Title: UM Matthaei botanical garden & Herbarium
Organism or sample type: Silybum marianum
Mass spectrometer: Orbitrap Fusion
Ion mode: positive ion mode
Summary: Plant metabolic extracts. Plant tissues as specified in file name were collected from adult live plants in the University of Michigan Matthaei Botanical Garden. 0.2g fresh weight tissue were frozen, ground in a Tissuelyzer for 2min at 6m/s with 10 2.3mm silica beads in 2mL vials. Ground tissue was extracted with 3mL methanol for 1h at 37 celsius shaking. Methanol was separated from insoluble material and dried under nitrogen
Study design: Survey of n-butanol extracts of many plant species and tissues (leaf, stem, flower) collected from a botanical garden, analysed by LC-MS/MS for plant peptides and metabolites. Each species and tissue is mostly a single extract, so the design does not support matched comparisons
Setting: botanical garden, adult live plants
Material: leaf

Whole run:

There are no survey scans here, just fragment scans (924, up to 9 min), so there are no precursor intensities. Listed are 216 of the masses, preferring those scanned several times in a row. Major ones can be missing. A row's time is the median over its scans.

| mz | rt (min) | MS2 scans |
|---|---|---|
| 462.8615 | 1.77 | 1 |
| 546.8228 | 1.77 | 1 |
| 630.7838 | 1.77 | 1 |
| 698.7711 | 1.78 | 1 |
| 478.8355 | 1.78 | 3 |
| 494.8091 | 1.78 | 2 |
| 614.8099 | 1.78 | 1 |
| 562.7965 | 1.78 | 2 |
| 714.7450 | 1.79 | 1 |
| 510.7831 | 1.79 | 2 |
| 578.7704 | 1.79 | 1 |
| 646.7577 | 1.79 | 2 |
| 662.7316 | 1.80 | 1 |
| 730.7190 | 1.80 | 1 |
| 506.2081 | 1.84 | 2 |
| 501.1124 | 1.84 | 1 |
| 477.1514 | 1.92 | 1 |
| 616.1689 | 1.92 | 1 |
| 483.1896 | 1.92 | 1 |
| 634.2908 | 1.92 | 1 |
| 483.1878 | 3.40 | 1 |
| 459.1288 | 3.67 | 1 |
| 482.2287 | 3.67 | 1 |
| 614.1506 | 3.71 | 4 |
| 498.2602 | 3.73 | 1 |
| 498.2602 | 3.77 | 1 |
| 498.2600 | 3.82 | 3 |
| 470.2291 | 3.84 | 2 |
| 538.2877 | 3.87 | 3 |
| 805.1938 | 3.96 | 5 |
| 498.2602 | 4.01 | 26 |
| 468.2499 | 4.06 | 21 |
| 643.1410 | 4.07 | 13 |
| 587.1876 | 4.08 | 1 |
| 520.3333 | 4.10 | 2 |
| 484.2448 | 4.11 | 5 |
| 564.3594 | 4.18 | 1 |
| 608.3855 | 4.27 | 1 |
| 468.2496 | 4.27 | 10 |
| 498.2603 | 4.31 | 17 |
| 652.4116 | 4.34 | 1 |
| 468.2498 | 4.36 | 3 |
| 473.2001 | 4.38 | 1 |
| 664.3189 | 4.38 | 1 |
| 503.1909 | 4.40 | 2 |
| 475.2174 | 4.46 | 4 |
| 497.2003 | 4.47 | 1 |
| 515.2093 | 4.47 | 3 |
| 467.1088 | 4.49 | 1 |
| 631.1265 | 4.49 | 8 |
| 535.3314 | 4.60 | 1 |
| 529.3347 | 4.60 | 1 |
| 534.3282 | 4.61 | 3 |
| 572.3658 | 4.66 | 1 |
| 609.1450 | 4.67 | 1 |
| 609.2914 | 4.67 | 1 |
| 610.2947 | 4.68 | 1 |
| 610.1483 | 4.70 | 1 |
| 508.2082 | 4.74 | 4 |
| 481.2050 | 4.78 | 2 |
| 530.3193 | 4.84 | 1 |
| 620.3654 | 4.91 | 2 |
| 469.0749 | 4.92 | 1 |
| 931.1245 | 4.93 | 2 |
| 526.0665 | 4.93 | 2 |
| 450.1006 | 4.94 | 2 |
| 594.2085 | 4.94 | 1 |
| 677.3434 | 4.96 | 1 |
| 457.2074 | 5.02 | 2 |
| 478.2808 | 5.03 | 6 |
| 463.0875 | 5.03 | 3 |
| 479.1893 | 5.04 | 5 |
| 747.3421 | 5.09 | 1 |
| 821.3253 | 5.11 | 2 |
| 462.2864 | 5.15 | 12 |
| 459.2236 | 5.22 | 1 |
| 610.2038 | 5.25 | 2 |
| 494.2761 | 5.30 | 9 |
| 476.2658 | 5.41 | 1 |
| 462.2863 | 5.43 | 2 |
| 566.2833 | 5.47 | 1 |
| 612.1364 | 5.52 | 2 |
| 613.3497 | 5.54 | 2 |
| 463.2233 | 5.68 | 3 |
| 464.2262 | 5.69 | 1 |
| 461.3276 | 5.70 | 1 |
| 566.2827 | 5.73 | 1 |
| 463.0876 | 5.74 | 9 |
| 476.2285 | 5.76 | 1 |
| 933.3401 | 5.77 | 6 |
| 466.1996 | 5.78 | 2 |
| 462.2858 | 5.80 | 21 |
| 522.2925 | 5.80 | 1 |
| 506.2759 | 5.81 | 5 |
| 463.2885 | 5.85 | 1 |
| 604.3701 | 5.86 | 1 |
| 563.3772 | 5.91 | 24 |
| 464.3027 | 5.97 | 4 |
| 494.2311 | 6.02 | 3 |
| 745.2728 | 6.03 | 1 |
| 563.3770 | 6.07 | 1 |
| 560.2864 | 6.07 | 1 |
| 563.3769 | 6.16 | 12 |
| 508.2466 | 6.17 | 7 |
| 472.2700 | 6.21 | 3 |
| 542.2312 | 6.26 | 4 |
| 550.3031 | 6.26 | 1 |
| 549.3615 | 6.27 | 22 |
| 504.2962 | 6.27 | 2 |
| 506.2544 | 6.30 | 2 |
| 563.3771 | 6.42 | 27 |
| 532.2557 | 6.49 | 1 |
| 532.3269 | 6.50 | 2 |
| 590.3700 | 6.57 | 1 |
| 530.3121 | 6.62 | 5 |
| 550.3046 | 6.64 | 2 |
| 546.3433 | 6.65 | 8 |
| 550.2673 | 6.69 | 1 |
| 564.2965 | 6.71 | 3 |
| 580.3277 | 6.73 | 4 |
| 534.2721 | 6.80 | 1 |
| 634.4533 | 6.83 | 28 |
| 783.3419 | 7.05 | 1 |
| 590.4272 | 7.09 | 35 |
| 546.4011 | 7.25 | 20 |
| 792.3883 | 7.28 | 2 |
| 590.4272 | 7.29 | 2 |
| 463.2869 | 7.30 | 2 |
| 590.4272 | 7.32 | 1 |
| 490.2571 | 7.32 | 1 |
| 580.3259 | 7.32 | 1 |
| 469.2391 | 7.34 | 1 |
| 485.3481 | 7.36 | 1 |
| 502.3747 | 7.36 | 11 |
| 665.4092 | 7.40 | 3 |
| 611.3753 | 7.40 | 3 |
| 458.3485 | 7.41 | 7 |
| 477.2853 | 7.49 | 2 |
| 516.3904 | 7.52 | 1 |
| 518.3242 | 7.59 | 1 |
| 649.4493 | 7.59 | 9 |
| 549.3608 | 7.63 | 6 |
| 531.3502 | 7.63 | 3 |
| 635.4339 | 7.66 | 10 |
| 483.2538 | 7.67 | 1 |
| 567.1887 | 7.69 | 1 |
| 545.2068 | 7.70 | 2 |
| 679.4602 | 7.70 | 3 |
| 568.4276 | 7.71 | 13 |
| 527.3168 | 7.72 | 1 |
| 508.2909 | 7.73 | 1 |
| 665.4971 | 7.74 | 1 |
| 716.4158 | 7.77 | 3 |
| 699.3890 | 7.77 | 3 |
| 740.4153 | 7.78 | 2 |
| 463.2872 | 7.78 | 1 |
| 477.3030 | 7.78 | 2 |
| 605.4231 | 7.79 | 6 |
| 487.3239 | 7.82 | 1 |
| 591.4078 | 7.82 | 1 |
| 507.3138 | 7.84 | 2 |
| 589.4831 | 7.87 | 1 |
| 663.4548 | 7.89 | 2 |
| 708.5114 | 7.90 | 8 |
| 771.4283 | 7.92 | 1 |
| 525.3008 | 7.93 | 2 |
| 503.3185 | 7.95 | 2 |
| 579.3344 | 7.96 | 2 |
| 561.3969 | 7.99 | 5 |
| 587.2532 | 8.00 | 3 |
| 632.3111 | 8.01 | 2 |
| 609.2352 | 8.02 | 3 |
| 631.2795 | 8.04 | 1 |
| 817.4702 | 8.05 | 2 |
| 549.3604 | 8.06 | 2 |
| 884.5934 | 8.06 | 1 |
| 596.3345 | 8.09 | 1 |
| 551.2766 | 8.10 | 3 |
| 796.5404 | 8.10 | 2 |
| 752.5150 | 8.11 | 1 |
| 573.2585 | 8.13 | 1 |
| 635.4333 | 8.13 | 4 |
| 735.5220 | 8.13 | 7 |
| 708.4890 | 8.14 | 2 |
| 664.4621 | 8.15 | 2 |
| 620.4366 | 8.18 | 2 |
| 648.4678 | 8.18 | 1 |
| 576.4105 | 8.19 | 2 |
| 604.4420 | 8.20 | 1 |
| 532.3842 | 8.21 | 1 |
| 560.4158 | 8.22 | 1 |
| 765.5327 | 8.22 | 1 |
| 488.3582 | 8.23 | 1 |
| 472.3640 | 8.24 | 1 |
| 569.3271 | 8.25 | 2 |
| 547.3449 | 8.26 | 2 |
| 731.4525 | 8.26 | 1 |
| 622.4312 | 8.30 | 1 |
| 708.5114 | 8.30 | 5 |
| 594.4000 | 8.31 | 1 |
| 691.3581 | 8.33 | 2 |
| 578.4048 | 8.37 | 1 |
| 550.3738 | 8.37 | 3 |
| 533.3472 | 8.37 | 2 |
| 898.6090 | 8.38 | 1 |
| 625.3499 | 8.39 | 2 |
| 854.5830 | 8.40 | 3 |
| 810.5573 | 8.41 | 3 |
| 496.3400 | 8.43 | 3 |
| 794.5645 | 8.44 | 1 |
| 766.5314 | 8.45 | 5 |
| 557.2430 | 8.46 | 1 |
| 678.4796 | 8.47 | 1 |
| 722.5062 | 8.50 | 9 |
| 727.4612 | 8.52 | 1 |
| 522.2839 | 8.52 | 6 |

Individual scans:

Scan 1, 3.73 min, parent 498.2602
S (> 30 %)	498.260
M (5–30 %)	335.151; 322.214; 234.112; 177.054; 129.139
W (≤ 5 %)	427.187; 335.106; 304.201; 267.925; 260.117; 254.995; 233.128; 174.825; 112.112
[M+H]+ of C27H35N3O6; a weak lead is COc1cc(C=CC(=O)N(CCCCNCCCN)C(=O)C=Cc2ccc(O)c(OC)c2)ccc1O or something close to it. Confidence 0.52. Likely class: Cinnamic acids and derivatives.
Peak assignments:
- 112.112 = C7H14N+
- 129.139 = C7H17N2+
- 177.054 = C10H9O3+
- 233.128 = C13H17N2O2+
- 234.112 = C13H16NO3+
- 260.117 = C14H16N2O3+•
- 304.201 = C17H26N3O2+
- 322.214 = C17H28N3O3+
- 335.151 = C21H21NO3+•
- 427.187 = C23H27N2O6+ (loss of C4H9N)
- 498.260 = precursor

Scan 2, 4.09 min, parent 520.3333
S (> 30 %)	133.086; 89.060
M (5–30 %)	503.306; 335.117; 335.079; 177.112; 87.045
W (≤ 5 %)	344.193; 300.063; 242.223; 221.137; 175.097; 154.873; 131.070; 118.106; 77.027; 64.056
Level 2: undecaethylene glycol | C22H46O12 | [M+NH4]+ | OCCOCCOCCOCCOCCOCCOCCOCCOCCOCCOCCO. (Organooxygen compounds).
Peak assignments:
- 87.045 = C4H7O2+
- 89.060 = C4H9O2+ (piece *CCOCCO)
- 131.070 = C6H11O3+
- 133.086 = C6H13O3+ (piece *CCOCCOCCO)
- 175.097 = C8H15O4+
- 177.112 = C8H17O4+ (piece *CCOCCOCCOCCO)
- 221.137 = C10H21O5+ (piece *CCOCCOCCOCCOCCO)
- 503.306 = C22H47O12+ (loss of NH3)

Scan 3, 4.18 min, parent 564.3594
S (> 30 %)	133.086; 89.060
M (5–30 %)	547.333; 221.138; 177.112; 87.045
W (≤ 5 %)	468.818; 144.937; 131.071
Level 2: dodecaethylene glycol | C24H50O13 | [M+NH4]+ | OCCOCCOCCOCCOCCOCCOCCOCCOCCOCCOCCOCCO. (Organooxygen compounds).
Peak assignments:
- 87.045 = C4H7O2+
- 89.060 = C4H9O2+ (piece *CCOCCO)
- 131.071 = C6H11O3+
- 133.086 = C6H13O3+ (piece *CCOCCOCCO)
- 177.112 = C8H17O4+ (piece *CCOCCOCCOCCO)
- 221.138 = C10H21O5+ (piece *CCOCCOCCOCCOCCO)
- 547.333 = C24H51O13+ (loss of NH3)

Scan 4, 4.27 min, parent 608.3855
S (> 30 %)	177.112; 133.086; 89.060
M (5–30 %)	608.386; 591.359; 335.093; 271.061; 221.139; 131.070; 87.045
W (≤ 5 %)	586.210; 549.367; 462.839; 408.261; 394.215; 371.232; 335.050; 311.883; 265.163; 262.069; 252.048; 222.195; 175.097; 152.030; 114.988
[M+NH4]+ of C26H54O14. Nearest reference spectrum HO-PEG13-OH, OCCOCCOCCOCCOCCOCCOCCOCCOCCOCCOCCOCCOCCO; the fit is partial, so an isomer is as likely.
Peak assignments:
- 87.045 = C4H7O2+
- 89.060 = C4H9O2+
- 133.086 = C6H13O3+
- 177.112 = C8H17O4+
- 221.139 = C10H21O5+
- 608.386 = precursor

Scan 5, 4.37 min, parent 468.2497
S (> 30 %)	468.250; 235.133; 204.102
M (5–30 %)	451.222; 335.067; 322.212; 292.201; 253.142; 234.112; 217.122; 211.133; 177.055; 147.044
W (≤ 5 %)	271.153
[M+H]+ of C26H33N3O5; a weak lead is COc1cc(C=CC(=O)NCCCCNCCCNC(=O)C=Cc2ccc(O)cc2)ccc1O or something close to it. Confidence 0.53.
Peak assignments:
- 147.044 = C9H7O2+
- 177.055 = C10H9O3+
- 204.102 = C12H14NO2+
- 211.133 = C12H19O3+
- 217.122 = C14H17O2+
- 234.112 = C13H16NO3+
- 235.133 = C14H19O3+
- 253.142 = C12H19N3O3+•
- 292.201 = C16H26N3O2+
- 322.212 = C17H28N3O3+
- 451.222 = C26H31N2O5+ (loss of NH3)
- 468.250 = precursor
Chance of each structure for C26H33N3O5 [M+H]+:
- COc1cc(C=CC(=O)NCCCCNCCCNC(=O)C=Cc2ccc(O)cc2)ccc1O, p=41%
- COc1cc(C=CC(=O)N(CCCCN)CCCNC(=O)C=Cc2ccc(O)cc2)ccc1O, p=11%
- COc1cc(C=CC(=O)NCCCNCCCCNC(=O)C=Cc2ccc(O)cc2)ccc1O, p=9%
- COc1cc(C=CC(=O)N(CCCN)CCCCNC(=O)C=Cc2ccc(O)cc2)ccc1O, p=8%
- COc1cc(C=CC(=O)NCCCN(CCCCN)C(=O)C=Cc2ccc(O)cc2)ccc1O, p=6%
- not listed, p=25%

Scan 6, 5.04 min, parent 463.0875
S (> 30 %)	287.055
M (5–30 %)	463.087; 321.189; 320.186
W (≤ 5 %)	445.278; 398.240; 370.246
[M+H]+ of C21H18O12; a weak lead is Scutellarein-7-glucuronide, O=C(O)C1OC(Oc2cc3oc(-c4ccc(O)cc4)cc(=O)c3c(O)c2O)C(O)C(O)C1O or something close to it. Confidence 0.66. Likely class: Flavonoids. This scan alone may not settle the call.
Peak assignments:
- 287.055 = C15H11O6+
- 463.087 = precursor

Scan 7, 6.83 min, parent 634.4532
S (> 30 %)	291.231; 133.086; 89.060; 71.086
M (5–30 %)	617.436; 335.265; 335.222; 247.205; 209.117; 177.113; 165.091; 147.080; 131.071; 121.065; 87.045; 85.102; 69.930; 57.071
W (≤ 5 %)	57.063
C33H60O10, seen as [M+NH4]+. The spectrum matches Nonoxynol-9, CCCCCCCCCc1ccc(OCCOCCOCCOCCOCCOCCOCCOCCOCCO)cc1 (MSI level 2). Stereochemistry is not determined. (Benzenoids > Phenol ethers).
Peak assignments:
- 57.071 = C4H9+ (piece *CCCC)
- 71.086 = C5H11+ (piece *CCCCC)
- 85.102 = C6H13+ (piece *CCCCCC)
- 87.045 = C4H7O2+
- 89.060 = C4H9O2+ (piece *CCOCCO)
- 121.065 = C8H9O+
- 131.071 = C6H11O3+
- 133.086 = C6H13O3+ (piece *CCOCCOCCO)
- 147.080 = C10H11O+
- 165.091 = C10H13O2+
- 177.113 = C8H17O4+ (piece *CCOCCOCCOCCO)
- 209.117 = C12H17O3+
- 247.205 = C17H27O+ (piece *CCOc1ccc(CCCCCCCCC)cc1)
- 291.231 = C19H31O2+ (piece *CCOCCOc1ccc(CCCCCCCCC)cc1)

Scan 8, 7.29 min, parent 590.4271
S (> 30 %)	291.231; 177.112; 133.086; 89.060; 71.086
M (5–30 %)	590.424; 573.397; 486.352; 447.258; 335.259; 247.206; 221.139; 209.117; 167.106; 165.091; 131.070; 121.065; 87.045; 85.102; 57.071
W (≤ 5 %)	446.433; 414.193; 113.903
[M+NH4]+ of C31H56O9; a weak lead is CCCCCCCCCc1ccc(OCCOCCOCCOCCOCCOCCOCCOCCO)cc1 or something close to it. Confidence 0.53. Likely class: Phenol ethers.
Peak assignments:
- 57.071 = C4H9+
- 71.086 = C5H11+
- 85.102 = C6H13+
- 87.045 = C4H7O2+
- 121.065 = C8H9O+
- 131.070 = C6H11O3+
- 165.091 = C10H13O2+
- 167.106 = C10H15O2+
- 209.117 = C12H17O3+
- 247.206 = C17H27O+
- 291.231 = C19H31O2+
- 447.258 = C22H39O9+
- 590.424 = precursor
Chance of each structure for C31H56O9 [M+NH4]+:
- CCCCCCCCCc1ccc(OCCOCCOCCOCCOCCOCCOCCOCCO)cc1, p=42%
- CCCCCCC(C)(C)c1ccc(OCCOCCOCCOCCOCCOCCOCCOCCO)cc1, p=7%
- CCC(C)CCC(CC)c1ccc(OCCOCCOCCOCCOCCOCCOCCOCCO)cc1, p=3%
- not listed, p=48%

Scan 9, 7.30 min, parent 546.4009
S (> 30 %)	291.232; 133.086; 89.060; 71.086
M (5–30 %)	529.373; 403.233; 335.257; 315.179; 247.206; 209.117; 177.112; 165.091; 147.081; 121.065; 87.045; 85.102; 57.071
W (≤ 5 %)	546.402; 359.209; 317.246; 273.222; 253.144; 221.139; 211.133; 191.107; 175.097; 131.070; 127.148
[M+NH4]+ of C29H52O8; a weak lead is CCCCCCCCCc1ccc(OCCOCCOCCOCCOCCOCCOCCO)cc1 or something close to it. Confidence 0.52. Likely class: Benzene and substituted derivatives.
Peak assignments:
- 57.071 = C4H9+
- 71.086 = C5H11+
- 85.102 = C6H13+
- 87.045 = C4H7O2+
- 121.065 = C8H9O+
- 147.081 = C10H11O+
- 165.091 = C10H13O2+
- 191.107 = C12H15O2+
- 209.117 = C12H17O3+
- 247.206 = C17H27O+
- 291.232 = C19H31O2+
- 315.179 = C16H27O6+
- 403.233 = C20H35O8+
- 529.373 = C29H53O8+ (loss of NH3)
- 546.402 = precursor
Chance of each structure for C29H52O8 [M+NH4]+:
- CCCCCCCCCc1ccc(OCCOCCOCCOCCOCCOCCOCCO)cc1, p=22%
- CCCCCCC(C)(C)c1ccc(OCCOCCOCCOCCOCCOCCOCCO)cc1, p=18%
- not listed, p=60%

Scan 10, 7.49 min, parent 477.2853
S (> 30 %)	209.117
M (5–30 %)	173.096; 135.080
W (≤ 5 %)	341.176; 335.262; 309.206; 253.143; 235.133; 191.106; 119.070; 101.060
Likely CCCCOCCOCC(O)COc1ccc(C(C)(C)c2ccc(OCC(O)CO)cc2)cc1 (C27H40O7, [M+H]+). Confidence 0.73. Likely class: Benzene and substituted derivatives.
Peak assignments:
- 135.080 = C9H11O+
- 173.096 = C12H13O+
- 209.117 = C12H17O3+ (piece *C(C)(C)c1ccc(OCC(O)CO)cc1)
Chance of each structure for C27H40O7 [M+H]+:
- CCCCOCCOCC(O)COc1ccc(C(C)(C)c2ccc(OCC(O)CO)cc2)cc1, p=73%
- not listed, p=27%

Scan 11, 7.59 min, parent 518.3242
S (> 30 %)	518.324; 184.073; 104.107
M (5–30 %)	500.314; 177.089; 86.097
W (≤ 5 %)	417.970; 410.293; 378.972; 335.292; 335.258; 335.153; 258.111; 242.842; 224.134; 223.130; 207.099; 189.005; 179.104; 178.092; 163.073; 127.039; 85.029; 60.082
Fragments are those of a lysophosphatidylcholine. Mass fits LPC 18:3, C26H48NO7P, as [M+H]+. Double-bond position and branching are not determined.
Peak assignments:
- 86.097 = C5H12N+
- 104.107 = C5H14NO+
- 184.073 = C5H15NO4P+
- 335.258 = C21H35O3+
- 500.314 = C26H47NO6P+ (loss of H2O)
- 518.324 = precursor

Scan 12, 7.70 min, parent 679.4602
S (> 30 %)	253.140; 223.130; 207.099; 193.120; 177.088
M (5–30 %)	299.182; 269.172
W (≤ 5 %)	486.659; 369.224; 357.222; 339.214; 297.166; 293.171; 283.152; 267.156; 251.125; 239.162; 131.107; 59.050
Likely PPG (11), CC(O)COC(C)COC(C)COC(C)COC(C)COC(C)COC(C)COC(C)COC(C)COC(C)COC(C)CO (C33H68O12, [M+Na]+). Confidence 0.84. Likely class: Organooxygen compounds. Another ion of the same compound would help confirm this.
Peak assignments:
- 269.172 = C13H26NaO4+
- 299.182 = C14H28NaO5+

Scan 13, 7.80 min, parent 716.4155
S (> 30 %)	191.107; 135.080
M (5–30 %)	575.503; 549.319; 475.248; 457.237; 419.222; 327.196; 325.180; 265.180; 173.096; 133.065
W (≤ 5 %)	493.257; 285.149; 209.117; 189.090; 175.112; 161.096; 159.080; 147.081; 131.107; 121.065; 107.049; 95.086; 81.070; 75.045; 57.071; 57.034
[M+NH4]+ of C43H54O8; a weak lead is CCCCOCC(O)COc1ccc(C(C)(C)c2ccc(OCC(O)COc3ccc(C(C)(C)c4ccc(OCC5CO5)cc4)cc3)cc2)cc1 or something close to it. Confidence 0.51. Likely class: Benzene and substituted derivatives.
Peak assignments:
- 131.107 = C7H15O2+
- 133.065 = C9H9O+
- 135.080 = C9H11O+
- 173.096 = C12H13O+
- 191.107 = C12H15O2+
- 265.180 = C16H25O3+
- 325.180 = C21H25O3+
- 327.196 = C21H27O3+
- 419.222 = C27H31O4+
- 457.237 = C30H33O4+
- 475.248 = C30H35O5+
- 549.319 = C34H45O6+
Chance of each structure for C43H54O8 [M+NH4]+:
- CCCCOCC(O)COc1ccc(C(C)(C)c2ccc(OCC(O)COc3ccc(C(C)(C)c4ccc(OCC5CO5)cc4)cc3)cc2)cc1, p=37%
- CC(C)COCC(O)COc1ccc(C(C)(C)c2ccc(OCC(O)COc3ccc(C(C)(C)c4ccc(OCC5CO5)cc4)cc3)cc2)cc1, p=15%
- not listed, p=48%

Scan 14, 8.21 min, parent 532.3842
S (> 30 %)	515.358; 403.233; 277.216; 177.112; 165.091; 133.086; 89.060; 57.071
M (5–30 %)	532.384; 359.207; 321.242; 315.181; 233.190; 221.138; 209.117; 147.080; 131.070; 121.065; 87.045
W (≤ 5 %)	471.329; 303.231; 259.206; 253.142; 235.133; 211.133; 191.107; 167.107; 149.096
Likely CC(C)(C)CC(C)(C)c1ccc(OCCOCCOCCOCCOCCOCCOCCO)cc1 (C28H50O8, [M+NH4]+). Confidence 0.79. Likely class: Benzene and substituted derivatives.
Peak assignments:
- 57.071 = C4H9+ (piece *C(C)(C)C)
- 87.045 = C4H7O2+
- 121.065 = C8H9O+
- 131.070 = C6H11O3+
- 147.080 = C10H11O+
- 165.091 = C10H13O2+
- 191.107 = C12H15O2+
- 209.117 = C12H17O3+
- 211.133 = C12H19O3+
- 233.190 = C16H25O+ (piece *CCOc1ccc(C(C)(C)CC(C)(C)C)cc1)
- 277.216 = C18H29O2+ (piece *CCOCCOc1ccc(C(C)(C)CC(C)(C)C)cc1)
- 315.181 = C16H27O6+
- 359.207 = C18H31O7+
- 403.233 = C20H35O8+ (piece *c1ccc(OCCOCCOCCOCCOCCOCCOCCO)cc1)
- 515.358 = C28H51O8+ (loss of NH3)
- 532.384 = precursor
Chance of each structure for C28H50O8 [M+NH4]+:
- CC(C)(C)CC(C)(C)c1ccc(OCCOCCOCCOCCOCCOCCOCCO)cc1, p=79%
- not listed, p=21%

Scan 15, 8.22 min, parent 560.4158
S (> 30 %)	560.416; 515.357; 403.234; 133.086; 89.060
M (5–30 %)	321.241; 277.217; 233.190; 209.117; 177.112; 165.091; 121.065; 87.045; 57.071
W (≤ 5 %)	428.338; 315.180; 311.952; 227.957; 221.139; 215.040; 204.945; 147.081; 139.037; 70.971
Tentatively CCOCCOCCOCCOCCOCCOCCOCCOc1ccc(C(C)(C)CC(C)(C)C)cc1 (C30H54O8, [M+NH4]+). Confidence 0.54. Likely class: Benzene and substituted derivatives.
Peak assignments:
- 57.071 = C4H9+
- 87.045 = C4H7O2+
- 121.065 = C8H9O+
- 147.081 = C10H11O+
- 165.091 = C10H13O2+
- 209.117 = C12H17O3+
- 233.190 = C16H25O+
- 277.217 = C18H29O2+
- 315.180 = C16H27O6+
- 403.234 = C20H35O8+
- 428.338 = C24H46NO5+
- 515.357 = C28H51O8+ (loss of C2H7N)
- 560.416 = precursor
Chance of each structure for C30H54O8 [M+NH4]+:
- CCOCCOCCOCCOCCOCCOCCOCCOc1ccc(C(C)(C)CC(C)(C)C)cc1, p=54%
- not listed, p=46%

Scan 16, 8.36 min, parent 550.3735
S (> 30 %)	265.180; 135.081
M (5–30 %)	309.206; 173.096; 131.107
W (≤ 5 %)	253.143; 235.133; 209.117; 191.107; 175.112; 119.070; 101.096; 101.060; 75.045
Tentatively CCCCOCCOCC(O)COc1ccc(C(C)(C)c2ccc(OCC(O)COCCCC)cc2)cc1 (C31H48O7, [M+NH4]+). Confidence 0.65. Likely class: Benzene and substituted derivatives.
Peak assignments:
- 131.107 = C7H15O2+
- 135.081 = C9H11O+
- 173.096 = C12H13O+
- 253.143 = C14H21O4+
- 265.180 = C16H25O3+
- 309.206 = C18H29O4+
Chance of each structure for C31H48O7 [M+NH4]+:
- CCCCOCCOCC(O)COc1ccc(C(C)(C)c2ccc(OCC(O)COCCCC)cc2)cc1, p=65%
- CC(C)COCCOCC(O)COc1ccc(C(C)(C)c2ccc(OCC(O)COCC(C)C)cc2)cc1 (in silico), p=3%
- not listed, p=32%

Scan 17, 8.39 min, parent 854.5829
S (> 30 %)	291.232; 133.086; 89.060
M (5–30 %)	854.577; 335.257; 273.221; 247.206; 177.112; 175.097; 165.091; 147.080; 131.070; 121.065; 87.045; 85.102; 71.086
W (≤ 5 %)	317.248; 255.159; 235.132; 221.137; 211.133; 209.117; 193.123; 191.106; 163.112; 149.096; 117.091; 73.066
[M+NH4]+ of C43H80O15; a weak lead is CCCCCCCCCc1ccc(OCCOCCOCCOCCOCCOCCOCCOCCOCCOCCOCCOCCOCCOCCO)cc1 or something close to it. Confidence 0.52. Likely class: Phenol ethers.
Peak assignments:
- 71.086 = C5H11+
- 85.102 = C6H13+
- 87.045 = C4H7O2+
- 89.060 = C4H9O2+
- 121.065 = C8H9O+
- 131.070 = C6H11O3+
- 133.086 = C6H13O3+
- 147.080 = C10H11O+
- 165.091 = C10H13O2+
- 175.097 = C8H15O4+
- 177.112 = C8H17O4+
- 247.206 = C17H27O+
- 273.221 = C19H29O+
- 291.232 = C19H31O2+
- 335.257 = C21H35O3+
- 854.577 = precursor
Chance of each structure for C43H80O15 [M+NH4]+:
- CCCCCCCCCc1ccc(OCCOCCOCCOCCOCCOCCOCCOCCOCCOCCOCCOCCOCCOCCO)cc1, p=33%
- CCC(C)CCC(CC)c1ccc(OCCOCCOCCOCCOCCOCCOCCOCCOCCOCCOCCOCCOCCOCCO)cc1, p=6%
- CCCCCCC(C)(C)c1ccc(OCCOCCOCCOCCOCCOCCOCCOCCOCCOCCOCCOCCOCCOCCO)cc1, p=4%
- not listed, p=57%

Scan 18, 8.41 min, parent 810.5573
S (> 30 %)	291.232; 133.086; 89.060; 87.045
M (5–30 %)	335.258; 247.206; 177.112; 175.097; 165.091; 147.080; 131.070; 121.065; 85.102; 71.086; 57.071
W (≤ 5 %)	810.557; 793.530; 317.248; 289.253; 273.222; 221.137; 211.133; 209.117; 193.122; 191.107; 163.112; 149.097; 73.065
[M+NH4]+ of C41H76O14; a weak lead is CCCCCCCCCc1ccc(OCCOCCOCCOCCOCCOCCOCCOCCOCCOCCOCCOCCOCCO)cc1 or something close to it. Confidence 0.52.
Peak assignments:
- 57.071 = C4H9+
- 71.086 = C5H11+
- 85.102 = C6H13+
- 87.045 = C4H7O2+
- 89.060 = C4H9O2+
- 121.065 = C8H9O+
- 131.070 = C6H11O3+
- 133.086 = C6H13O3+
- 147.080 = C10H11O+
- 165.091 = C10H13O2+
- 175.097 = C8H15O4+
- 177.112 = C8H17O4+
- 247.206 = C17H27O+
- 291.232 = C19H31O2+
- 335.258 = C21H35O3+
- 810.557 = precursor
Chance of each structure for C41H76O14 [M+NH4]+:
- CCCCCCCCCc1ccc(OCCOCCOCCOCCOCCOCCOCCOCCOCCOCCOCCOCCOCCO)cc1, p=23%
- CCCCCCC(C)(C)c1ccc(OCCOCCOCCOCCOCCOCCOCCOCCOCCOCCOCCOCCOCCO)cc1, p=5%
- CCC(C)CCC(CC)c1ccc(OCCOCCOCCOCCOCCOCCOCCOCCOCCOCCOCCOCCOCCO)cc1, p=5%
- CCCCCC(C)(CC)c1ccc(OCCOCCOCCOCCOCCOCCOCCOCCOCCOCCOCCOCCOCCO)cc1, p=3%
- not listed, p=64%

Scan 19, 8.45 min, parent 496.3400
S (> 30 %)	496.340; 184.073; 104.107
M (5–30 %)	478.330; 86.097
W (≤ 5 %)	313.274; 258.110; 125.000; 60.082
Level 3: LPC 16:0 | C24H50NO7P | [M+H]+.
Peak assignments:
- 86.097 = C5H12N+
- 104.107 = C5H14NO+
- 184.073 = C5H15NO4P+
- 478.330 = C24H49NO6P+ (loss of H2O)
- 496.340 = precursor

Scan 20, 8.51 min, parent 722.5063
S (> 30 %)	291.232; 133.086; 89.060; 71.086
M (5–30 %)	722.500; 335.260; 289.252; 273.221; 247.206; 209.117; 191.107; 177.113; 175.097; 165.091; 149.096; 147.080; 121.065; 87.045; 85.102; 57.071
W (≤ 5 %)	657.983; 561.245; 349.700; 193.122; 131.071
[M+NH4]+ of C37H68O12; a weak lead is CCCCCCCCCc1ccc(OCCOCCOCCOCCOCCOCCOCCOCCOCCOCCOCCO)cc1 or something close to it. Confidence 0.53. Likely class: Phenol ethers.
Peak assignments:
- 57.071 = C4H9+
- 71.086 = C5H11+
- 85.102 = C6H13+
- 87.045 = C4H7O2+
- 89.060 = C4H9O2+
- 121.065 = C8H9O+
- 133.086 = C6H13O3+
- 147.080 = C10H11O+
- 149.096 = C10H13O+
- 165.091 = C10H13O2+
- 175.097 = C8H15O4+
- 177.113 = C8H17O4+
- 191.107 = C12H15O2+
- 193.122 = C12H17O2+
- 209.117 = C12H17O3+
- 247.206 = C17H27O+
- 273.221 = C19H29O+
- 289.252 = C20H33O+
- 291.232 = C19H31O2+
- 335.260 = C21H35O3+
- 722.500 = precursor
Chance of each structure for C37H68O12 [M+NH4]+:
- CCCCCCCCCc1ccc(OCCOCCOCCOCCOCCOCCOCCOCCOCCOCCOCCO)cc1, p=37%
- CCCCCCC(C)(C)c1ccc(OCCOCCOCCOCCOCCOCCOCCOCCOCCOCCOCCO)cc1, p=11%
- CCC(C)CCC(CC)c1ccc(OCCOCCOCCOCCOCCOCCOCCOCCOCCOCCOCCO)cc1, p=6%
- not listed, p=46%

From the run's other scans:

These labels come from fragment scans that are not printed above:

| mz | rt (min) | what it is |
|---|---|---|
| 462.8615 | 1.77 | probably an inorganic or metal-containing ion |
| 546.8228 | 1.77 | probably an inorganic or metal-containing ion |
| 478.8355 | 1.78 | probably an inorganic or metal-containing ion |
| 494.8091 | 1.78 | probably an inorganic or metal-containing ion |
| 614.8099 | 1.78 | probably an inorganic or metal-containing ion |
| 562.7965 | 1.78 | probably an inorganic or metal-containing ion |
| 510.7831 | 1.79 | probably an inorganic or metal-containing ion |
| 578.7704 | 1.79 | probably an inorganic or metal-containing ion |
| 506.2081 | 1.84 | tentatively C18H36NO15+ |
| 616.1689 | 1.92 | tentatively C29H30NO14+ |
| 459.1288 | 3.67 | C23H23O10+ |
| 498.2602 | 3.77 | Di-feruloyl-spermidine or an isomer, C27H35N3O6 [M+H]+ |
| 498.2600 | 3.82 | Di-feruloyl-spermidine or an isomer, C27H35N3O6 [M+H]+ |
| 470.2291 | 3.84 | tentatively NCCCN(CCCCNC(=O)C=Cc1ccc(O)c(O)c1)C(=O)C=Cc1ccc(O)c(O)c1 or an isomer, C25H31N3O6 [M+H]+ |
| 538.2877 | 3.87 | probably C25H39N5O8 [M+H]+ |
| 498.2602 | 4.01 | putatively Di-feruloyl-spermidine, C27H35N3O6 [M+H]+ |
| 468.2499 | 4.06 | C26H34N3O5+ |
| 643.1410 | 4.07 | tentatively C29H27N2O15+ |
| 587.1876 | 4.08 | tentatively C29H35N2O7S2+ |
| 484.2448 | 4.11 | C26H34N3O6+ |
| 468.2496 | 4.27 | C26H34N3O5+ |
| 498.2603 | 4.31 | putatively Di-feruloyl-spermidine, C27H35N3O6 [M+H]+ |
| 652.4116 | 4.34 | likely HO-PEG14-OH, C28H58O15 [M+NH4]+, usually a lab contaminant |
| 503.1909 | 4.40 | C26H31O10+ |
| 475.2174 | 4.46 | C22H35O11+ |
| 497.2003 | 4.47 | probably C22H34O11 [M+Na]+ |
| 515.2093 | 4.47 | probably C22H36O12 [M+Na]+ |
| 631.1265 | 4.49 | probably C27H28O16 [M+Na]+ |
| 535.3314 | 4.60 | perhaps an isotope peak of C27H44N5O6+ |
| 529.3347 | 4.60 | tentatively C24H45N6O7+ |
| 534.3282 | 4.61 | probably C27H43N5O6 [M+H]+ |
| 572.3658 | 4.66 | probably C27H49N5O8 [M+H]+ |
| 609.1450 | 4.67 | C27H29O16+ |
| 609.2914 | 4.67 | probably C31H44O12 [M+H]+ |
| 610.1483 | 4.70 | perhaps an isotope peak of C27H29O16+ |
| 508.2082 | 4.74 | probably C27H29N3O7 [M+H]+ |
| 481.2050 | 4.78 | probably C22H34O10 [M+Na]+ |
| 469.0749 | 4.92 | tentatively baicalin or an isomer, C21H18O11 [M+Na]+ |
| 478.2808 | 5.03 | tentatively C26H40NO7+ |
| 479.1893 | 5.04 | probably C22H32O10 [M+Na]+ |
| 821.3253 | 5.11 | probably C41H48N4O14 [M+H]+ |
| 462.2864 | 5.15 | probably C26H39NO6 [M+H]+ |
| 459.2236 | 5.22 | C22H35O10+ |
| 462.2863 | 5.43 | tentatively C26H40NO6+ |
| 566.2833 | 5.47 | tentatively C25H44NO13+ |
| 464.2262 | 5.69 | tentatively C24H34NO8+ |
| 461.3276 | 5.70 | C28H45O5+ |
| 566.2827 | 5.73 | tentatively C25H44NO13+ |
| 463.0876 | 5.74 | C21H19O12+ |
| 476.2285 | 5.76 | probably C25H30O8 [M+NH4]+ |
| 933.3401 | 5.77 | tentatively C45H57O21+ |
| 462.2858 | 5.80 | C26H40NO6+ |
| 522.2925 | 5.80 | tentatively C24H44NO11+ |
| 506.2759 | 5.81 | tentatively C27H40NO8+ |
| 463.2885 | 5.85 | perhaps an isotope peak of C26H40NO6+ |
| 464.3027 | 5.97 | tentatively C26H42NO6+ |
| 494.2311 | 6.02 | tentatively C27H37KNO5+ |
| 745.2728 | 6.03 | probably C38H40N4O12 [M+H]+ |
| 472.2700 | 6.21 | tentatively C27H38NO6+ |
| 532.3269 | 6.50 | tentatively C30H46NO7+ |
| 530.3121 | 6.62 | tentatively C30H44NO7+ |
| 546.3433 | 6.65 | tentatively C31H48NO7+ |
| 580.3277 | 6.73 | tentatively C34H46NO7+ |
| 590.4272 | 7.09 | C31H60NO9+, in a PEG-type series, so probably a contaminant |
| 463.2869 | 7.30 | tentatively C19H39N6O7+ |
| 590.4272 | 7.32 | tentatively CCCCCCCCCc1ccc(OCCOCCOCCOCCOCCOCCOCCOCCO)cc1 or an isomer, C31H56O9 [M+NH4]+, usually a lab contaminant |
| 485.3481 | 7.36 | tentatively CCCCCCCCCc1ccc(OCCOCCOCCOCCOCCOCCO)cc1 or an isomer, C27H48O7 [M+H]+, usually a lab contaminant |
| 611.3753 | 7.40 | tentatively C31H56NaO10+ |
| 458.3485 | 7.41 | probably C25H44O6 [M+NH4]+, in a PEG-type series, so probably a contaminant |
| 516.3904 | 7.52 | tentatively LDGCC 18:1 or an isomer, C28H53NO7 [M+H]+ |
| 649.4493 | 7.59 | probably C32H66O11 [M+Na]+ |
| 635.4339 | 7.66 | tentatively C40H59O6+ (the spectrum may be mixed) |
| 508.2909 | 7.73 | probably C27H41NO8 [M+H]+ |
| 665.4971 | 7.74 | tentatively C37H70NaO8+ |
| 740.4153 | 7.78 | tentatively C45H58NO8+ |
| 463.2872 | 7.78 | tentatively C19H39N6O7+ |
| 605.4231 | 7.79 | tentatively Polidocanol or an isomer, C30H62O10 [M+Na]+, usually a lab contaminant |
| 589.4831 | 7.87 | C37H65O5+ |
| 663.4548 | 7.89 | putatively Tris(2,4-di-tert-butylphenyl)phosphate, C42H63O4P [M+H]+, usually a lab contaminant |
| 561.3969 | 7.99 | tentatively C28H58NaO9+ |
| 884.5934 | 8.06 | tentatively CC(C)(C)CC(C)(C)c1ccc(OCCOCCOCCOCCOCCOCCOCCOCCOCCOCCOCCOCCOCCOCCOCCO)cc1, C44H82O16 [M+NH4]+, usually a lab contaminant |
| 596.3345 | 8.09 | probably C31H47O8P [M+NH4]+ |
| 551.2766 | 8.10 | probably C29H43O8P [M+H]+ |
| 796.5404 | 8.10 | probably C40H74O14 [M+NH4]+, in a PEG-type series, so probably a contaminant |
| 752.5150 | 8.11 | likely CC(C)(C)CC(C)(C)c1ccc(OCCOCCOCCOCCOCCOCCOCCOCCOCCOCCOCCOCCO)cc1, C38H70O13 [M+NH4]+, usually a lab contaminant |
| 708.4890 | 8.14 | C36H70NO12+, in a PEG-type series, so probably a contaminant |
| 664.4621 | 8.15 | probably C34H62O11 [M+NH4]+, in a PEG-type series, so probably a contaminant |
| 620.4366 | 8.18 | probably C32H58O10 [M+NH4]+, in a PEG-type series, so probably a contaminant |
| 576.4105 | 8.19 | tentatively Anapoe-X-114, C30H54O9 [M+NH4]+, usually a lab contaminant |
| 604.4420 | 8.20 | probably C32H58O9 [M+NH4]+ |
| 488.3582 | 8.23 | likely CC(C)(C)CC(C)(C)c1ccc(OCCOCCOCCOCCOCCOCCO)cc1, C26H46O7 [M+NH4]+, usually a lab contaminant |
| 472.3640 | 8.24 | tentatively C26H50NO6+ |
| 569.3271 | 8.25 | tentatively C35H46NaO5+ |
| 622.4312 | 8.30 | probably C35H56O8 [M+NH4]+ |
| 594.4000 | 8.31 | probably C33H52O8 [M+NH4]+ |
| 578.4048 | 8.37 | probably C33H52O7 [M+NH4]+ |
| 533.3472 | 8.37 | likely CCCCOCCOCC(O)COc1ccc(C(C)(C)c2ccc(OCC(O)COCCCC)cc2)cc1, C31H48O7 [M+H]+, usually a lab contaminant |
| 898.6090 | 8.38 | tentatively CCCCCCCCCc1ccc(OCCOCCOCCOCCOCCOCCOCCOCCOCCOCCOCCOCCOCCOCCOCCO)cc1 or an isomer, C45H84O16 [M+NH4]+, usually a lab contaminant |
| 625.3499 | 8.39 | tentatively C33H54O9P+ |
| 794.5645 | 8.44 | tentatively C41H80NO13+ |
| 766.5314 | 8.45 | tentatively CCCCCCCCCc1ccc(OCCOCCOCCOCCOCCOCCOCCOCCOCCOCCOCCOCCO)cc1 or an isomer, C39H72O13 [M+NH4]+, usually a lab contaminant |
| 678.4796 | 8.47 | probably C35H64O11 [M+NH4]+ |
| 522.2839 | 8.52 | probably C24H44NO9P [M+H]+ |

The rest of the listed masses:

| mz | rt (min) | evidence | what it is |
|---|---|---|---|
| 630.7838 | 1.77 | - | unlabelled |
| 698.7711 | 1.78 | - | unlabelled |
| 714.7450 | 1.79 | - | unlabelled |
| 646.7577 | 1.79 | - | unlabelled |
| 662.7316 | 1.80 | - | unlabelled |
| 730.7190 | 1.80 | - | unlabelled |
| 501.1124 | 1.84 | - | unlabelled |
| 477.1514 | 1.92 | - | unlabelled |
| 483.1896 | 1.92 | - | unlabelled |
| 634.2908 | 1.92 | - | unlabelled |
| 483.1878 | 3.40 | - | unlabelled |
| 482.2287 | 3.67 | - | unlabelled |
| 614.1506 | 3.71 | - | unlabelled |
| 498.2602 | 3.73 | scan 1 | tentatively COc1cc(C=CC(=O)N(CCCCNCCCN)C(=O)C=Cc2ccc(O)c(OC)c2)ccc1O or an isomer, C27H35N3O6 [M+H]+ |
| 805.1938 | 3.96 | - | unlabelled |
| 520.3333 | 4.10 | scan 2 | putatively undecaethylene glycol, C22H46O12 [M+NH4]+, usually a lab contaminant |
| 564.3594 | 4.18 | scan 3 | putatively dodecaethylene glycol, C24H50O13 [M+NH4]+, usually a lab contaminant |
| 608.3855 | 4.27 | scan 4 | tentatively HO-PEG13-OH or an isomer, C26H54O14 [M+NH4]+, usually a lab contaminant |
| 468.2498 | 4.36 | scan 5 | tentatively COc1cc(C=CC(=O)NCCCCNCCCNC(=O)C=Cc2ccc(O)cc2)ccc1O or an isomer, C26H33N3O5 [M+H]+ |
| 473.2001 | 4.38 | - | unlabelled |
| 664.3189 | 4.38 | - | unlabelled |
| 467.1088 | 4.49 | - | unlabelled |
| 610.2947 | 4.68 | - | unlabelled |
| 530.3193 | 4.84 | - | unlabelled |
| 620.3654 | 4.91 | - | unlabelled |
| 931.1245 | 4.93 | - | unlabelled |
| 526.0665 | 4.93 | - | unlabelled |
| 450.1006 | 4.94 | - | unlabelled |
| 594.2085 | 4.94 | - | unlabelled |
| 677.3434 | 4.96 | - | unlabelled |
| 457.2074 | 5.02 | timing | probably [M+H]+ of the molecule that gives 479.1893 (C22H32O10) |
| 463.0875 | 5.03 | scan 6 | tentatively Scutellarein-7-glucuronide or an isomer, C21H18O12 [M+H]+ |
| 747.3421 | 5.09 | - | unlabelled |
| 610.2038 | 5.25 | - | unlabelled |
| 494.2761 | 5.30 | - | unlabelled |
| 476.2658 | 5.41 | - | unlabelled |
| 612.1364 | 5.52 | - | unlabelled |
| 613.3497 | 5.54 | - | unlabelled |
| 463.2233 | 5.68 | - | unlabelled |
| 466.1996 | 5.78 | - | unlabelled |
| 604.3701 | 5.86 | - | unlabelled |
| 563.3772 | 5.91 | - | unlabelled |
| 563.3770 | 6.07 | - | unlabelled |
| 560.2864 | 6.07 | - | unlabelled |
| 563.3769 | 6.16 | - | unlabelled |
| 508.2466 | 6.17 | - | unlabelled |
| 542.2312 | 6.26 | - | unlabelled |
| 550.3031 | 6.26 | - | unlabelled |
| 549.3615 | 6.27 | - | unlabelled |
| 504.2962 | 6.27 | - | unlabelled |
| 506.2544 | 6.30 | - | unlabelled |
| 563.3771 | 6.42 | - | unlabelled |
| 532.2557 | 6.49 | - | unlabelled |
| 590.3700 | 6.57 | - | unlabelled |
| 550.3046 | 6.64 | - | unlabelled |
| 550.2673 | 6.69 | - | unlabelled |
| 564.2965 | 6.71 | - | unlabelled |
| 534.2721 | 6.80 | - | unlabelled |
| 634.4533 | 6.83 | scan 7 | putatively Nonoxynol-9, C33H60O10 [M+NH4]+, usually a lab contaminant |
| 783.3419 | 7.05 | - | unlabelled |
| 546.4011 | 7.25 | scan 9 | tentatively CCCCCCCCCc1ccc(OCCOCCOCCOCCOCCOCCOCCO)cc1 or an isomer, C29H52O8 [M+NH4]+, usually a lab contaminant |
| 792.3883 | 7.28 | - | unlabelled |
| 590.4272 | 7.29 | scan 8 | tentatively CCCCCCCCCc1ccc(OCCOCCOCCOCCOCCOCCOCCOCCO)cc1 or an isomer, C31H56O9 [M+NH4]+, usually a lab contaminant |
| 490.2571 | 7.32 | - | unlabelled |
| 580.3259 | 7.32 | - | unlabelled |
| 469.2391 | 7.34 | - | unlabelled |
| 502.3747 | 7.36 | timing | probably [M+NH4]+ of the molecule that gives 485.3481 (tentatively CCCCCCCCCc1ccc(OCCOCCOCCOCCOCCOCCO)cc1 or an isomer), usually a lab contaminant |
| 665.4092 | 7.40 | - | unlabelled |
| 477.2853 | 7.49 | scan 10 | likely CCCCOCCOCC(O)COc1ccc(C(C)(C)c2ccc(OCC(O)CO)cc2)cc1, C27H40O7 [M+H]+, usually a lab contaminant |
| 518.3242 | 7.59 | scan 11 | LPC 18:3, C26H48NO7P [M+H]+ |
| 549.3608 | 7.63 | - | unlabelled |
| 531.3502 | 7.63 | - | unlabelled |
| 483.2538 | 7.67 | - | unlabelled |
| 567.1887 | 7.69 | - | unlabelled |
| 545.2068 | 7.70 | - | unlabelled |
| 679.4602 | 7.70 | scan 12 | likely PPG (11), C33H68O12 [M+Na]+, usually a lab contaminant |
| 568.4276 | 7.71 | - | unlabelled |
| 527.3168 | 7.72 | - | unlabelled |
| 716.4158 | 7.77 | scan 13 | tentatively CCCCOCC(O)COc1ccc(C(C)(C)c2ccc(OCC(O)COc3ccc(C(C)(C)c4ccc(OCC5CO5)cc4)cc3)cc2)cc1 or an isomer, C43H54O8 [M+NH4]+ |
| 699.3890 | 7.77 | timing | probably [M+H]+ of the molecule that gives 716.4158 (C43H54O8) |
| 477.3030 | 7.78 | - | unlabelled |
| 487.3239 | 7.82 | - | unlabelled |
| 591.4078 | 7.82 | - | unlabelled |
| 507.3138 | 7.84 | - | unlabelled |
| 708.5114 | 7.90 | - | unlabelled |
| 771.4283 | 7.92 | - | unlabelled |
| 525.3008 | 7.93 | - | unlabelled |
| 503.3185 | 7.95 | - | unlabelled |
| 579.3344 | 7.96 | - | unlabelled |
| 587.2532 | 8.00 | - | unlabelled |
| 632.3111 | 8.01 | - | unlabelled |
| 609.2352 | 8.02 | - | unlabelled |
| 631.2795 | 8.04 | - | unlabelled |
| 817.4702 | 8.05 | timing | probably [M+K]+ of the molecule that gives 796.5404 (C40H74O14), in a PEG-type series, so probably a contaminant |
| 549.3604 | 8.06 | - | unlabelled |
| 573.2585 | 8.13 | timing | probably [M+Na]+ of the molecule that gives 551.2766 (C29H43O8P) |
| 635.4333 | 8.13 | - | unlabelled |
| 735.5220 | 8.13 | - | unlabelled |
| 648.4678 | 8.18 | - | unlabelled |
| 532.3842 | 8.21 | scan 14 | likely CC(C)(C)CC(C)(C)c1ccc(OCCOCCOCCOCCOCCOCCOCCO)cc1, C28H50O8 [M+NH4]+, usually a lab contaminant |
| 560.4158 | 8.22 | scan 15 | tentatively CCOCCOCCOCCOCCOCCOCCOCCOc1ccc(C(C)(C)CC(C)(C)C)cc1, C30H54O8 [M+NH4]+, usually a lab contaminant |
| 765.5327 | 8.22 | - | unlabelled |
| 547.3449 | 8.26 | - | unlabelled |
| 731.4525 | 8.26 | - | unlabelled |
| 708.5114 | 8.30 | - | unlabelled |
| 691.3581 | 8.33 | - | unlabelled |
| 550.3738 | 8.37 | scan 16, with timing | probably [M+NH4]+ of the molecule that gives 533.3472 (C31H48O7), usually a lab contaminant |
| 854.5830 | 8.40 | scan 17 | tentatively CCCCCCCCCc1ccc(OCCOCCOCCOCCOCCOCCOCCOCCOCCOCCOCCOCCOCCOCCO)cc1 or an isomer, C43H80O15 [M+NH4]+, usually a lab contaminant |
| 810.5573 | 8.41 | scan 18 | tentatively CCCCCCCCCc1ccc(OCCOCCOCCOCCOCCOCCOCCOCCOCCOCCOCCOCCOCCO)cc1 or an isomer, C41H76O14 [M+NH4]+, usually a lab contaminant |
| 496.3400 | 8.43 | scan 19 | LPC 16:0, C24H50NO7P [M+H]+ |
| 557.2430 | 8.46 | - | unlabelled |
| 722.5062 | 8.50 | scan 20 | tentatively CCCCCCCCCc1ccc(OCCOCCOCCOCCOCCOCCOCCOCCOCCOCCOCCO)cc1 or an isomer, C37H68O12 [M+NH4]+, usually a lab contaminant |
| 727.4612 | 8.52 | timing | probably [M+Na]+ of the molecule that gives 722.5062 (C37H68O12), usually a lab contaminant |

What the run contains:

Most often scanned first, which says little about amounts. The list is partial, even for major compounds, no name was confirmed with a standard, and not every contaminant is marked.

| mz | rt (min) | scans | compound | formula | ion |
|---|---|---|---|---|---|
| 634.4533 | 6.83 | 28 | putatively Nonoxynol-9, usually a lab contaminant | C33H60O10 | [M+NH4]+ |
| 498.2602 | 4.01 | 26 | putatively Di-feruloyl-spermidine | C27H35N3O6 | [M+H]+ |
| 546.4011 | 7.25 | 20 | tentatively CCCCCCCCCc1ccc(OCCOCCOCCOCCOCCOCCOCCO)cc1 or an isomer, usually a lab contaminant | C29H52O8 | [M+NH4]+ |
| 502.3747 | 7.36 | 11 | tentatively CCCCCCCCCc1ccc(OCCOCCOCCOCCOCCOCCO)cc1 or an isomer, usually a lab contaminant | C27H48O7 | probably [M+NH4]+ |
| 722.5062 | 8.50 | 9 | tentatively CCCCCCCCCc1ccc(OCCOCCOCCOCCOCCOCCOCCOCCOCCOCCOCCO)cc1 or an isomer, usually a lab contaminant | C37H68O12 | [M+NH4]+ |
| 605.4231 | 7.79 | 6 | tentatively Polidocanol or an isomer, usually a lab contaminant | C30H62O10 | [M+Na]+ |
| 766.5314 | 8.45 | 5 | tentatively CCCCCCCCCc1ccc(OCCOCCOCCOCCOCCOCCOCCOCCOCCOCCOCCOCCO)cc1 or an isomer, usually a lab contaminant | C39H72O13 | [M+NH4]+ |
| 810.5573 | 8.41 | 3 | tentatively CCCCCCCCCc1ccc(OCCOCCOCCOCCOCCOCCOCCOCCOCCOCCOCCOCCOCCO)cc1 or an isomer, usually a lab contaminant | C41H76O14 | [M+NH4]+ |
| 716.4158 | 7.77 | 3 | tentatively CCCCOCC(O)COc1ccc(C(C)(C)c2ccc(OCC(O)COc3ccc(C(C)(C)c4ccc(OCC5CO5)cc4)cc3)cc2)cc1 or an isomer | C43H54O8 | [M+NH4]+ |
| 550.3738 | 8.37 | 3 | likely CCCCOCCOCC(O)COc1ccc(C(C)(C)c2ccc(OCC(O)COCCCC)cc2)cc1, usually a lab contaminant | C31H48O7 | probably [M+NH4]+ |
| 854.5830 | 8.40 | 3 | tentatively CCCCCCCCCc1ccc(OCCOCCOCCOCCOCCOCCOCCOCCOCCOCCOCCOCCOCCOCCO)cc1 or an isomer, usually a lab contaminant | C43H80O15 | [M+NH4]+ |
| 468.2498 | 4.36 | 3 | tentatively COc1cc(C=CC(=O)NCCCCNCCCNC(=O)C=Cc2ccc(O)cc2)ccc1O or an isomer | C26H33N3O5 | [M+H]+ |
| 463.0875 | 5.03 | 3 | tentatively Scutellarein-7-glucuronide or an isomer | C21H18O12 | [M+H]+ |
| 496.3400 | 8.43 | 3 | LPC 16:0 | C24H50NO7P | [M+H]+ |
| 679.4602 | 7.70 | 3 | likely PPG (11), usually a lab contaminant | C33H68O12 | [M+Na]+ |
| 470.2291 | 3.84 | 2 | tentatively NCCCN(CCCCNC(=O)C=Cc1ccc(O)c(O)c1)C(=O)C=Cc1ccc(O)c(O)c1 or an isomer | C25H31N3O6 | [M+H]+ |
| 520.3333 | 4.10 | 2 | putatively undecaethylene glycol, usually a lab contaminant | C22H46O12 | [M+NH4]+ |
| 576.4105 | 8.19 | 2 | tentatively Anapoe-X-114, usually a lab contaminant | C30H54O9 | [M+NH4]+ |
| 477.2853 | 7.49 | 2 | likely CCCCOCCOCC(O)COc1ccc(C(C)(C)c2ccc(OCC(O)CO)cc2)cc1, usually a lab contaminant | C27H40O7 | [M+H]+ |
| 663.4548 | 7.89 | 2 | putatively Tris(2,4-di-tert-butylphenyl)phosphate, usually a lab contaminant | C42H63O4P | [M+H]+ |
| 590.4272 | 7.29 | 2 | tentatively CCCCCCCCCc1ccc(OCCOCCOCCOCCOCCOCCOCCOCCO)cc1 or an isomer, usually a lab contaminant | C31H56O9 | [M+NH4]+ |
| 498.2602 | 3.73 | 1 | tentatively COc1cc(C=CC(=O)N(CCCCNCCCN)C(=O)C=Cc2ccc(O)c(OC)c2)ccc1O or an isomer | C27H35N3O6 | [M+H]+ |
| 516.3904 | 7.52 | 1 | tentatively LDGCC 18:1 or an isomer | C28H53NO7 | [M+H]+ |
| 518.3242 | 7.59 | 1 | LPC 18:3 | C26H48NO7P | [M+H]+ |
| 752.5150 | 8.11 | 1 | likely CC(C)(C)CC(C)(C)c1ccc(OCCOCCOCCOCCOCCOCCOCCOCCOCCOCCOCCOCCO)cc1, usually a lab contaminant | C38H70O13 | [M+NH4]+ |
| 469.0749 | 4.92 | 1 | tentatively baicalin or an isomer | C21H18O11 | [M+Na]+ |
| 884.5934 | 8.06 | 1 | tentatively CC(C)(C)CC(C)(C)c1ccc(OCCOCCOCCOCCOCCOCCOCCOCCOCCOCCOCCOCCOCCOCCOCCO)cc1, usually a lab contaminant | C44H82O16 | [M+NH4]+ |
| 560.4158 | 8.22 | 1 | tentatively CCOCCOCCOCCOCCOCCOCCOCCOc1ccc(C(C)(C)CC(C)(C)C)cc1, usually a lab contaminant | C30H54O8 | [M+NH4]+ |
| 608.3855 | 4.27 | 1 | tentatively HO-PEG13-OH or an isomer, usually a lab contaminant | C26H54O14 | [M+NH4]+ |
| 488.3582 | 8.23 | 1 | likely CC(C)(C)CC(C)(C)c1ccc(OCCOCCOCCOCCOCCOCCO)cc1, usually a lab contaminant | C26H46O7 | [M+NH4]+ |
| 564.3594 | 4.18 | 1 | putatively dodecaethylene glycol, usually a lab contaminant | C24H50O13 | [M+NH4]+ |
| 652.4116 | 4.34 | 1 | likely HO-PEG14-OH, usually a lab contaminant | C28H58O15 | [M+NH4]+ |
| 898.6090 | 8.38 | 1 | tentatively CCCCCCCCCc1ccc(OCCOCCOCCOCCOCCOCCOCCOCCOCCOCCOCCOCCOCCOCCOCCO)cc1 or an isomer, usually a lab contaminant | C45H84O16 | [M+NH4]+ |
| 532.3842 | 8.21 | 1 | likely CC(C)(C)CC(C)(C)c1ccc(OCCOCCOCCOCCOCCOCCOCCO)cc1, usually a lab contaminant | C28H50O8 | [M+NH4]+ |